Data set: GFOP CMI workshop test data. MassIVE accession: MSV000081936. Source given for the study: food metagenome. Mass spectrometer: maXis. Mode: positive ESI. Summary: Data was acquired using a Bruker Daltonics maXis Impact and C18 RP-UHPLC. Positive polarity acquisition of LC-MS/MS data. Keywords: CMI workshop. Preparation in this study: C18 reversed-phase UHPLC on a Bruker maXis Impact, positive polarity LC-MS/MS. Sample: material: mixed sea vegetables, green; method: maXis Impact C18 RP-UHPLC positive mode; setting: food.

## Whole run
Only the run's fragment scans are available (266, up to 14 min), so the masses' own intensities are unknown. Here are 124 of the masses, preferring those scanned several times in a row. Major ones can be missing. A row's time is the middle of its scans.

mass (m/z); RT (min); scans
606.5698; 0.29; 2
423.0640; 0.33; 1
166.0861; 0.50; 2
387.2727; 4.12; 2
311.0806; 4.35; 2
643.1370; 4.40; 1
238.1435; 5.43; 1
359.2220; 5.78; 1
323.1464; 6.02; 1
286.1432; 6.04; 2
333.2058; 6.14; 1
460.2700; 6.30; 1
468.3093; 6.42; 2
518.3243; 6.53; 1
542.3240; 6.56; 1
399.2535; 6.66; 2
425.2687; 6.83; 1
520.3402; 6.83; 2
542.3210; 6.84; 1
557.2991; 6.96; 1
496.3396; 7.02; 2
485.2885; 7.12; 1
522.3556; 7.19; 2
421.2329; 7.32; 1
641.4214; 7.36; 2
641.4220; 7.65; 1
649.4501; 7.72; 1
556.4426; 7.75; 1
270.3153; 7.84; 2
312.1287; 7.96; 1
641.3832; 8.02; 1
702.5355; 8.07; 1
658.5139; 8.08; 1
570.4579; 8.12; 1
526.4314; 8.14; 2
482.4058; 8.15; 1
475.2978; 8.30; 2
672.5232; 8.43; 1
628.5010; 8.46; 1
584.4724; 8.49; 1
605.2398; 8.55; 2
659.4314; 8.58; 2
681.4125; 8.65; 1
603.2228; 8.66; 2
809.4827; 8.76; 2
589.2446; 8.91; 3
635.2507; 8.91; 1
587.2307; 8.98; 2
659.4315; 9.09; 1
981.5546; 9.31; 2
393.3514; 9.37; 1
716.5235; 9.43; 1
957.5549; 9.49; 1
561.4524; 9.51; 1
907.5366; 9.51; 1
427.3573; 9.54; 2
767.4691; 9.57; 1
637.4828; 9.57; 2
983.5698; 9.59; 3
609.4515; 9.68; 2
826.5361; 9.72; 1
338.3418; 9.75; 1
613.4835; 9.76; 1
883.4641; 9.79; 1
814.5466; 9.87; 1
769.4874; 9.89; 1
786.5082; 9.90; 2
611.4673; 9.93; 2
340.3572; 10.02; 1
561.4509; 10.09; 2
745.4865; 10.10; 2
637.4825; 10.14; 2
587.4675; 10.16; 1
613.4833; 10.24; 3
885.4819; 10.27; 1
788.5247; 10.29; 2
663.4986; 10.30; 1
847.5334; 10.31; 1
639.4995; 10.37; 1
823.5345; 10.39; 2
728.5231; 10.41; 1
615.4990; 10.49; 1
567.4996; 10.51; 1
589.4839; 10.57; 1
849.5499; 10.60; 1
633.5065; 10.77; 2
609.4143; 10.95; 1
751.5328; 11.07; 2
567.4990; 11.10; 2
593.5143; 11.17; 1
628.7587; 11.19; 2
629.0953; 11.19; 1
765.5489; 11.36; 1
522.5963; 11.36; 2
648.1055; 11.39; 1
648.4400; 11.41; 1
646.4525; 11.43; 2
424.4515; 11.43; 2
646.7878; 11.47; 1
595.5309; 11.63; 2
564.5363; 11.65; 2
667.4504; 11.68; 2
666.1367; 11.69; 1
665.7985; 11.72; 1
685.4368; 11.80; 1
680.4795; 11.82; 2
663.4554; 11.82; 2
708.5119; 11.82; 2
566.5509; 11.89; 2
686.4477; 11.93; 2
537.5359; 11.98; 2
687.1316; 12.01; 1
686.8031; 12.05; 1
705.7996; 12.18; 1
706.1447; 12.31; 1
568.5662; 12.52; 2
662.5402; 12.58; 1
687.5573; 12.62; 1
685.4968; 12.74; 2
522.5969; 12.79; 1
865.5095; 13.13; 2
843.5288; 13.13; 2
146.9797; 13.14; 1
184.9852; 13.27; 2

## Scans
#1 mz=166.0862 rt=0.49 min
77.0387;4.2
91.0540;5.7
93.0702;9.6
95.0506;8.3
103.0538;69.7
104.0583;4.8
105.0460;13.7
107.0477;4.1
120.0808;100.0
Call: C9H11NO2, seen as [M+H]+. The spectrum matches Phenylalanine, NC(Cc1ccccc1)C(=O)O (MSI level 2). Belongs to Carboxylic acids and derivatives.
Annotated peaks: 91.0540 C7H7+ benzyl/tropylium | 93.0702 C7H9+ from *Cc1ccccc1 | 103.0538 C8H7+ loss of CH5NO2 | 120.0808 C8H10N+ phenylalanine immonium

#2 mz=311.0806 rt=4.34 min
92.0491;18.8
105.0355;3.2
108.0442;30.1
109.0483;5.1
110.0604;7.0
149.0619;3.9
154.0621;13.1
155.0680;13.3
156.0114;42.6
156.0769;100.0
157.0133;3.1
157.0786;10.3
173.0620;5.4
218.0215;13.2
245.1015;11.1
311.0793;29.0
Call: Neutral formula C12H14N4O4S ([M+H]+); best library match Sulfadimethoxine, SMILES COc1cc(NS(=O)(=O)c2ccc(N)cc2)nc(OC)n1. Could also be Sulfadoxine (COc1ncnc(NS(=O)(=O)c2ccc(N)cc2)c1OC). Belongs to Benzene and substituted derivatives.
Annotated peaks: 92.0491 C6H6N+ | 108.0442 C6H6NO+ | 110.0604 C6H8NO+ | 154.0621 C8H10O3+• | 155.0680 C6H9N3O2+• | 156.0114 C6H6NO2S+ | 156.0769 C6H10N3O2+ | 173.0620 C8H13O2S+ | 218.0215 C6H8N3O4S+ loss of C6H7N | 245.1015 C12H13N4O2+ loss of H2O2S | 311.0793 precursor

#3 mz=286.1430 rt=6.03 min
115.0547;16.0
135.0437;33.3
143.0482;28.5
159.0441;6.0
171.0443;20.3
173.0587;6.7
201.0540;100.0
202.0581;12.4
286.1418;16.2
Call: [M+H]+, C17H19NO3, c1cc(C=CC=CC(=O)N2CCCCC2)cc2c1OCO2, Piperine [level 2].
Annotated peaks: 115.0547 C9H7+ | 135.0437 C8H7O2+ | 143.0482 C10H7O+ | 159.0441 C10H7O2+ | 171.0443 C11H7O2+ | 173.0587 C11H9O2+ from *C=CC=Cc1ccc2c(c1)OCO2 | 201.0540 C12H9O3+ from *C(=O)C=CC=Cc1ccc2c(c1)OCO2 | 286.1418 precursor

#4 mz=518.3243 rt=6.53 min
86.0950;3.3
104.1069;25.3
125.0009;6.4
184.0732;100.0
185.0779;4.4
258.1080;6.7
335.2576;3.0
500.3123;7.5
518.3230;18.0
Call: Level 3: LPC 18:3 | C26H48NO7P | [M+H]+.
Annotated peaks: 104.1069 C5H14NO+ | 184.0732 C5H15NO4P+ | 500.3123 C26H47NO6P+ loss of H2O | 518.3230 precursor

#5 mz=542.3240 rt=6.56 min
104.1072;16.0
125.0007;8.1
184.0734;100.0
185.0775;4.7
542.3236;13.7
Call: lysophosphatidylcholine; LPC 20:5; C28H48NO7P; [M+H]+.
Annotated peaks: 104.1072 C5H14NO+ | 184.0734 C5H15NO4P+ | 542.3236 precursor

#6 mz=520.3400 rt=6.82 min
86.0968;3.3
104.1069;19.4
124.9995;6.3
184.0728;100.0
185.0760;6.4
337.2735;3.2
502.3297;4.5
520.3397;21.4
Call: Lipid: LPC 18:2 (C26H50NO7P, [M+H]+).
Annotated peaks: 104.1069 C5H14NO+ | 124.9995 C2H6O4P+ | 184.0728 C5H15NO4P+ | 502.3297 C26H49NO6P+ loss of H2O | 520.3397 precursor

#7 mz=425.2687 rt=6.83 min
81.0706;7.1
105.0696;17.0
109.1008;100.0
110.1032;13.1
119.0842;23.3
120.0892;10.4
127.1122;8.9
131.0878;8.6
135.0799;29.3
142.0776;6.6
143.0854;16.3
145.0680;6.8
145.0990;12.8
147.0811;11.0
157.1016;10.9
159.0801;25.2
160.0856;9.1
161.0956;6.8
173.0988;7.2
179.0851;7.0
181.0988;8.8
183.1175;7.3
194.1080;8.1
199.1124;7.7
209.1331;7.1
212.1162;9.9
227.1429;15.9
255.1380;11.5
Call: [M+H]+ of C27H36O4; a weak lead is Apo-10a(2)-fucoxanthinal, CC(C=CC=O)=CC=CC=C(C)C=CC=C(C)C(=O)CC12OC1(C)CC(O)CC2(C)C or something close to it.
Annotated peaks: 81.0706 C6H9+ | 105.0696 C8H9+ | 109.1008 C8H13+ | 127.1122 C8H15O+ | 135.0799 C9H11O+ | 143.0854 C11H11+ | 157.1016 C12H13+ | 159.0801 C11H11O+ | 161.0956 C11H13O+ | 179.0851 C14H11+ | 209.1331 C16H17+ | 227.1429 C16H19O+ | 255.1380 C17H19O2+
Chance of each structure for C27H36O4 [M+H]+: 40% Apo-10a(2)-fucoxanthinal, CC(C=CC=O)=CC=CC=C(C)C=CC=C(C)C(=O)CC12OC1(C)CC(O)CC2(C)C | 5% CC(C=CC=O)=CC=CC=C(C)C=CC=C(C)C(=O)CC(=O)C1(C)CC(O)CC1(C)C (in silico) | 55% not listed

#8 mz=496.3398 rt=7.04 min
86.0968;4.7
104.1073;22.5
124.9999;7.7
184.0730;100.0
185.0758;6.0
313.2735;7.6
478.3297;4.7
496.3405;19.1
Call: LPC 16:0, C24H50NO7P, [M+H]+; lysophosphatidylcholine by its class-specific fragments.
Annotated peaks: 86.0968 C5H12N+ | 104.1073 C5H14NO+ | 124.9999 C2H6O4P+ | 184.0730 C5H15NO4P+ | 313.2735 C19H37O3+ | 478.3297 C24H49NO6P+ loss of H2O | 496.3405 precursor

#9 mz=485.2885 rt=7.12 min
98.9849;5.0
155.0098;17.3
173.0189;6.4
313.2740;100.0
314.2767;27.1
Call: Likely the lipid LPG 16:0 (C22H45O9P, [M+H]+).
Annotated peaks: 98.9849 H4O4P+ | 155.0098 C3H8O5P+ | 313.2740 C19H37O3+

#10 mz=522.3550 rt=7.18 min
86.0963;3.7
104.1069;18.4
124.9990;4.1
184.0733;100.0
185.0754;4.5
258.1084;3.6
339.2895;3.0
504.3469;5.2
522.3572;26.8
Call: Level 3: LPC 18:1 | C26H52NO7P | [M+H]+.
Annotated peaks: 104.1069 C5H14NO+ | 124.9990 C2H6O4P+ | 184.0733 C5H15NO4P+ | 522.3572 precursor

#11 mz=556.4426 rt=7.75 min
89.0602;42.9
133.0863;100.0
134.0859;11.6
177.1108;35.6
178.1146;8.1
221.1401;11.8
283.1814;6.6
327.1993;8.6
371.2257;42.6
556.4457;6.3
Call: [M+NH4]+ of C28H58O9; probably Octaethylene glycol monododecyl ether, CCCCCCCCCCCCOCCOCCOCCOCCOCCOCCOCCOCCO or a near isomer. Class: Organooxygen compounds.
Annotated peaks: 89.0602 C4H9O2+ | 133.0863 C6H13O3+ | 177.1108 C8H17O4+ | 221.1401 C13H19NO2+• | 327.1993 C14H31O8+ | 371.2257 C16H35O9+ | 556.4457 precursor

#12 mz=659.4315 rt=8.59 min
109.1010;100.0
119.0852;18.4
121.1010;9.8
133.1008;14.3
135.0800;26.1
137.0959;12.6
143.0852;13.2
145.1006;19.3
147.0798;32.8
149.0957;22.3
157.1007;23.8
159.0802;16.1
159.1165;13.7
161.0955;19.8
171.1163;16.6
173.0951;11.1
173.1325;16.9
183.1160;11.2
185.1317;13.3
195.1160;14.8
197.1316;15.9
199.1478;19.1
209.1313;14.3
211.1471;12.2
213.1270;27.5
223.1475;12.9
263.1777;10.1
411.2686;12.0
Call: Fucoxanthin, C42H58O6, [M+H]+, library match (level 2). SMILES CC(=O)OC1CC(C)(C)C(=C=CC(C)=CC=CC(C)=CC=CC=C(C)C=CC=C(C)C(=O)CC23OC2(C)CC(O)CC3(C)C)C(C)(O)C1. Belongs to Prenol lipids.
Annotated peaks: 109.1010 C8H13+ | 119.0852 C9H11+ | 121.1010 C9H13+ | 133.1008 C10H13+ | 135.0800 C9H11O+ | 137.0959 C9H13O+ | 143.0852 C11H11+ | 145.1006 C11H13+ | 147.0798 C10H11O+ | 149.0957 C10H13O+ | 157.1007 C12H13+ | 159.0802 C11H11O+ | 159.1165 C12H15+ | 161.0955 C11H13O+ | 171.1163 C13H15+ | 173.0951 C12H13O+ | 173.1325 C13H17+ | 183.1160 C14H15+ | 185.1317 C14H17+ | 195.1160 C15H15+ | 197.1316 C15H17+ | 199.1478 C15H19+ | 209.1313 C16H17+ | 211.1471 C16H19+ | 213.1270 C15H17O+ | 223.1475 C17H19+ | 263.1777 C20H23+

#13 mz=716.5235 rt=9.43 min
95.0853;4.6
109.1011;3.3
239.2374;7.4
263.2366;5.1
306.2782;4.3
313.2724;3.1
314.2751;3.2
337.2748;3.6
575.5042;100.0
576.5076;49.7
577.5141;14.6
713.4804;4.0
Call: Fragments are those of a phosphatidylethanolamine. Mass fits PE 34:2, C39H74NO8P, as [M+H]+.
Annotated peaks: 95.0853 C7H11+ | 239.2374 C16H31O+ | 263.2366 C18H31O+ | 306.2782 C20H36NO+ | 575.5042 C37H67O4+

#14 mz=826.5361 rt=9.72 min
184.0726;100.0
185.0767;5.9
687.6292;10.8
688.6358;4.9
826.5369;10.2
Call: Lipid: PC 40:10 (C48H76NO8P, [M+H]+). Sum composition; the individual chains are not resolved.
Annotated peaks: 184.0726 C5H15NO4P+ | 826.5369 precursor

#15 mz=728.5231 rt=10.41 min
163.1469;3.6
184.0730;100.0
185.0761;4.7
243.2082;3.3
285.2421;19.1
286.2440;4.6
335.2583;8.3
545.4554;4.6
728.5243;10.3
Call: phosphatidylcholine; PC 32:3; C40H74NO8P; [M+H]+.
Annotated peaks: 184.0730 C5H15NO4P+ | 285.2421 C17H33O3+ | 335.2583 C21H35O3+ | 545.4554 C35H61O4+ | 728.5243 precursor

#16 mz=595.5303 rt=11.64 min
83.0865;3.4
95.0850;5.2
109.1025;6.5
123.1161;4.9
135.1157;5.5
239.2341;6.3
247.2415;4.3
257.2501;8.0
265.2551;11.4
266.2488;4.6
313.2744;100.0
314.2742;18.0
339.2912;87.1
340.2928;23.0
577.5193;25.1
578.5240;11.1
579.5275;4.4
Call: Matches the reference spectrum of DG 16:0_18:1: C37H70O5, ion [M+H]+.
Annotated peaks: 123.1161 C9H15+ | 135.1157 C10H15+ | 247.2415 C18H31+ | 313.2744 C19H37O3+ | 577.5193 C37H69O4+ loss of H2O

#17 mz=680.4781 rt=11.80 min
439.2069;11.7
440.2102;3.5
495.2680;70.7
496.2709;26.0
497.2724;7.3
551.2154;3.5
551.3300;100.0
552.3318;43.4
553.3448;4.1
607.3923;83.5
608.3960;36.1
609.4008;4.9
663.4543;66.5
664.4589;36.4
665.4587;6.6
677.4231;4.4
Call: [M+NH4]+ of C42H63O4P, probably Tris(2,4-di-tert-butylphenyl)phosphate, CC(C)(C)c1ccc(OP(=O)(Oc2ccc(C(C)(C)C)cc2C(C)(C)C)Oc2ccc(C(C)(C)C)cc2C(C)(C)C)c(C(C)(C)C)c1. Class: Organic phosphoric acids and derivatives.
Annotated peaks: 551.3300 C34H48O4P+ | 553.3448 C34H50O4P+ | 607.3923 C38H56O4P+ loss of C4H11N | 663.4543 C42H64O4P+ loss of NH3 | 664.4589 C42H65O4P+•
Chance of each structure for C42H63O4P [M+NH4]+: 80% Tris(2,4-di-tert-butylphenyl)phosphate, CC(C)(C)c1ccc(OP(=O)(Oc2ccc(C(C)(C)C)cc2C(C)(C)C)Oc2ccc(C(C)(C)C)cc2C(C)(C)C)c(C(C)(C)C)c1 | 20% not listed

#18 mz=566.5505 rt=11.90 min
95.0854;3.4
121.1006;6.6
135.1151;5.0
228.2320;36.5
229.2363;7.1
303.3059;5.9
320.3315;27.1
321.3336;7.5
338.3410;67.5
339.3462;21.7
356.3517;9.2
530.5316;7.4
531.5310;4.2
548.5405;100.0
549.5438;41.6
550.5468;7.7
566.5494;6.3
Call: A weak lead: Cer 36:1;O2, C36H71NO3, [M+H]+.
Annotated peaks: 121.1006 C9H13+ | 228.2320 C14H30NO+ | 320.3315 C22H42N+ | 338.3410 C22H44NO+ | 356.3517 C22H46NO2+ | 548.5405 C36H70NO2+ loss of H2O | 566.5494 precursor

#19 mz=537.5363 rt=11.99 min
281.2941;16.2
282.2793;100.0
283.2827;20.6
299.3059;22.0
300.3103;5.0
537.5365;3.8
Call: [M+H]+ of C34H68N2O2; a weak lead is N-[2-(hexadecanoylamino)ethyl]hexadecanamide, CCCCCCCCCCCCCCCC(=O)NCCNC(=O)CCCCCCCCCCCCCCC or something close to it. Class: Fatty Acyls.
Annotated peaks: 281.2941 C18H37N2+ | 282.2793 C18H36NO+ | 299.3059 C18H39N2O+ | 537.5365 precursor

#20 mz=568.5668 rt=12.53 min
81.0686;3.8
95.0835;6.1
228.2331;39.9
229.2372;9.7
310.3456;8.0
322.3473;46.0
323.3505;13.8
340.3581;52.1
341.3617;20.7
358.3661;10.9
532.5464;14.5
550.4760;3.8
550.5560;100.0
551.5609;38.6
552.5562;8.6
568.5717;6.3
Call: A weak lead: Cer 36:0;O2, C36H73NO3, [M+H]+.
Annotated peaks: 310.3456 C21H44N+ | 322.3473 C22H44N+ | 340.3581 C22H46NO+ | 358.3661 C22H48NO2+ | 532.5464 C36H70NO+ loss of 2 H2O | 550.5560 C36H72NO2+ loss of H2O | 568.5717 precursor

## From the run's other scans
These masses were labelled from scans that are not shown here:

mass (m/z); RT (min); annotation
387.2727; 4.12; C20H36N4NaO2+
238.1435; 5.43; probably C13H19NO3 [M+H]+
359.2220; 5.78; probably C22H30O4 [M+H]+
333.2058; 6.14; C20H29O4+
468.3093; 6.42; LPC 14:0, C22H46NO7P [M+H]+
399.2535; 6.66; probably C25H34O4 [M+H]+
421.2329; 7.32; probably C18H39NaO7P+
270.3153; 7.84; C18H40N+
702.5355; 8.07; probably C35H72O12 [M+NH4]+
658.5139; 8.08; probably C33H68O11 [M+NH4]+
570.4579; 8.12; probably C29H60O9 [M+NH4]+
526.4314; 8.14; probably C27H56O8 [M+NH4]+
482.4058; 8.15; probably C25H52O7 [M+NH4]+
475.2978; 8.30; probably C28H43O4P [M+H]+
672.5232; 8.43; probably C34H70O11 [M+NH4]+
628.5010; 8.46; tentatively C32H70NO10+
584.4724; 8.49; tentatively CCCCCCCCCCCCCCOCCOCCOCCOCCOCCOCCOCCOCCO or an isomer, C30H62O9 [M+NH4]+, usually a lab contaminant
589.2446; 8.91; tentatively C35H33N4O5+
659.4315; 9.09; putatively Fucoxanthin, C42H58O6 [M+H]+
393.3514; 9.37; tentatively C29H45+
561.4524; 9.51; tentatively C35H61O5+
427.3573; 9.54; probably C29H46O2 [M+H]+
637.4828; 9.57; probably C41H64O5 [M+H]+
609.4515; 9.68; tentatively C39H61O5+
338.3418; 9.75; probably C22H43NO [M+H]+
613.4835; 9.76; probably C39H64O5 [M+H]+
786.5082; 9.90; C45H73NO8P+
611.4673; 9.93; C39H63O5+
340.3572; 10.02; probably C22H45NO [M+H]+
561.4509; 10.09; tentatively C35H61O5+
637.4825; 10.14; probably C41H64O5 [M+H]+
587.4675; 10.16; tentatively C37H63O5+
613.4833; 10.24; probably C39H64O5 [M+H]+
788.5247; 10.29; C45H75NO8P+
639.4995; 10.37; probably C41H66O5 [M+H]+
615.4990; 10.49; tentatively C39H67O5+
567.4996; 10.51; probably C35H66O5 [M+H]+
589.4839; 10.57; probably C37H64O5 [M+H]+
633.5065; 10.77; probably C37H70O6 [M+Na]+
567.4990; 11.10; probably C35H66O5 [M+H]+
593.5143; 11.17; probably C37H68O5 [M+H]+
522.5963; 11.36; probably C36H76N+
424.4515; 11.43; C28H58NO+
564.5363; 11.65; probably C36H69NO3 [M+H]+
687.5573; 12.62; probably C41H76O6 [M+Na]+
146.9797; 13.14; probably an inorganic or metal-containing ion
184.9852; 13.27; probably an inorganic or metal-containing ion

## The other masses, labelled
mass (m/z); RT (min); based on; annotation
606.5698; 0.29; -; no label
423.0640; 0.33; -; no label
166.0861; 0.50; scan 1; putatively Phenylalanine, C9H11NO2 [M+H]+
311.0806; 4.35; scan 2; putatively Sulfadimethoxine or an isomer, C12H14N4O4S [M+H]+, often an added standard
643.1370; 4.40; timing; probably [2M+Na]+ of the molecule that gives 311.0806 (putatively Sulfadimethoxine or an isomer), often an added standard
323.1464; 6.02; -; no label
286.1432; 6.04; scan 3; putatively Piperine, C17H19NO3 [M+H]+
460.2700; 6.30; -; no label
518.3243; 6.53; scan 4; LPC 18:3, C26H48NO7P [M+H]+
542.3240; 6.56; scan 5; LPC 20:5, C28H48NO7P [M+H]+
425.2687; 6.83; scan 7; tentatively Apo-10a(2)-fucoxanthinal or an isomer, C27H36O4 [M+H]+
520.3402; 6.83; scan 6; LPC 18:2, C26H50NO7P [M+H]+
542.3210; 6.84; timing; probably [M+Na]+ of the molecule that gives 520.3402 (LPC 18:2)
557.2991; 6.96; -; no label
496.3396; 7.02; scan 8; LPC 16:0, C24H50NO7P [M+H]+
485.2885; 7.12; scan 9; likely LPG 16:0, C22H45O9P [M+H]+
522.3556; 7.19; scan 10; LPC 18:1, C26H52NO7P [M+H]+
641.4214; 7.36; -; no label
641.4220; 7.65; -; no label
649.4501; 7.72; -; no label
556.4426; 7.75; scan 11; likely Octaethylene glycol monododecyl ether or an isomer, C28H58O9 [M+NH4]+, usually a lab contaminant
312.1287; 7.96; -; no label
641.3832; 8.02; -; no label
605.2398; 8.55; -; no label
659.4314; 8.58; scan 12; putatively Fucoxanthin, C42H58O6 [M+H]+
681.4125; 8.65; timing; probably [M+Na]+ of the molecule that gives 659.4314 (putatively Fucoxanthin)
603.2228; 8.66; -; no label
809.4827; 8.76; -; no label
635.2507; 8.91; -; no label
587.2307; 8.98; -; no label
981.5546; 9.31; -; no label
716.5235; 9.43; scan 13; PE 34:2, C39H74NO8P [M+H]+
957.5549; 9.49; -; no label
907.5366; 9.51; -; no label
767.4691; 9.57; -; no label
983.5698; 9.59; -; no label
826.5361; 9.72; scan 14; PC 40:10, C48H76NO8P [M+H]+
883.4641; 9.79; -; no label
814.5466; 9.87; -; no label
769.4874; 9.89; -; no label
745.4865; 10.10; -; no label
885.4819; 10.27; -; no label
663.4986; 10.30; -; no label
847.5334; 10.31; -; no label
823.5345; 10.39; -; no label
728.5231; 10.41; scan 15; PC 32:3, C40H74NO8P [M+H]+
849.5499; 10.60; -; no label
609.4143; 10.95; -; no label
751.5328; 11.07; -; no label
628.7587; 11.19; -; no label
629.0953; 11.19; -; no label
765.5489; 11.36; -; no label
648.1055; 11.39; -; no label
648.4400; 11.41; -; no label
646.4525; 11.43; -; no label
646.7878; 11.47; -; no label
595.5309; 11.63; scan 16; putatively DG 16:0_18:1, C37H70O5 [M+H]+
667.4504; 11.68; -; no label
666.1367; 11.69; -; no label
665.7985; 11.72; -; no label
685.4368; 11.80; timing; probably [M+Na]+ of the molecule that gives 680.4795 (likely Tris(2,4-di-tert-butylphenyl)phosphate), usually a lab contaminant
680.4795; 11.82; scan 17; likely Tris(2,4-di-tert-butylphenyl)phosphate, C42H63O4P [M+NH4]+, usually a lab contaminant
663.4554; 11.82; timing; probably [M+H]+ of the molecule that gives 680.4795 (likely Tris(2,4-di-tert-butylphenyl)phosphate), usually a lab contaminant
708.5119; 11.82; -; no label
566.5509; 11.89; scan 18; tentatively Cer 36:1;O2, C36H71NO3 [M+H]+
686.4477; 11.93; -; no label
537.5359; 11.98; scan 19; tentatively N-[2-(hexadecanoylamino)ethyl]hexadecanamide or an isomer, C34H68N2O2 [M+H]+, usually a lab contaminant
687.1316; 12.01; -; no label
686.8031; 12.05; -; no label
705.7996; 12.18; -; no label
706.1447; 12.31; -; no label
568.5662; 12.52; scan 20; tentatively Cer 36:0;O2, C36H73NO3 [M+H]+
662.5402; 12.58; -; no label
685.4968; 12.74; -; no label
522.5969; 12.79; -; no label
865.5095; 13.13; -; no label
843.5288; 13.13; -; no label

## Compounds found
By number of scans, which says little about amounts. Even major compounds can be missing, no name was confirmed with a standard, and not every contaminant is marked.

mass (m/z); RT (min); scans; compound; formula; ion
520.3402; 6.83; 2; LPC 18:2; C26H50NO7P; [M+H]+
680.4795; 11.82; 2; likely Tris(2,4-di-tert-butylphenyl)phosphate, usually a lab contaminant; C42H63O4P; [M+NH4]+
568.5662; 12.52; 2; tentatively Cer 36:0;O2; C36H73NO3; [M+H]+
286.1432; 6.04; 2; putatively Piperine; C17H19NO3; [M+H]+
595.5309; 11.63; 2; putatively DG 16:0_18:1; C37H70O5; [M+H]+
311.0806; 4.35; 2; putatively Sulfadimethoxine or an isomer, often an added standard; C12H14N4O4S; [M+H]+
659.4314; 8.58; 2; putatively Fucoxanthin; C42H58O6; [M+H]+
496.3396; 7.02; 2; LPC 16:0; C24H50NO7P; [M+H]+
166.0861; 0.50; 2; putatively Phenylalanine; C9H11NO2; [M+H]+
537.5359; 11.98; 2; tentatively N-[2-(hexadecanoylamino)ethyl]hexadecanamide or an isomer, usually a lab contaminant; C34H68N2O2; [M+H]+
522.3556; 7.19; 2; LPC 18:1; C26H52NO7P; [M+H]+
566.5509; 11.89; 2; tentatively Cer 36:1;O2; C36H71NO3; [M+H]+
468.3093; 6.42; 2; LPC 14:0; C22H46NO7P; [M+H]+
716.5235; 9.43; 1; PE 34:2; C39H74NO8P; [M+H]+
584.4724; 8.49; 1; tentatively CCCCCCCCCCCCCCOCCOCCOCCOCCOCCOCCOCCOCCO or an isomer, usually a lab contaminant; C30H62O9; [M+NH4]+
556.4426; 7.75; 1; likely Octaethylene glycol monododecyl ether or an isomer, usually a lab contaminant; C28H58O9; [M+NH4]+
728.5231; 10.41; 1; PC 32:3; C40H74NO8P; [M+H]+
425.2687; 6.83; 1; tentatively Apo-10a(2)-fucoxanthinal or an isomer; C27H36O4; [M+H]+
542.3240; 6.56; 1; LPC 20:5; C28H48NO7P; [M+H]+
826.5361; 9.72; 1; PC 40:10; C48H76NO8P; [M+H]+
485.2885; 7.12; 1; likely LPG 16:0; C22H45O9P; [M+H]+
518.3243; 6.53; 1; LPC 18:3; C26H48NO7P; [M+H]+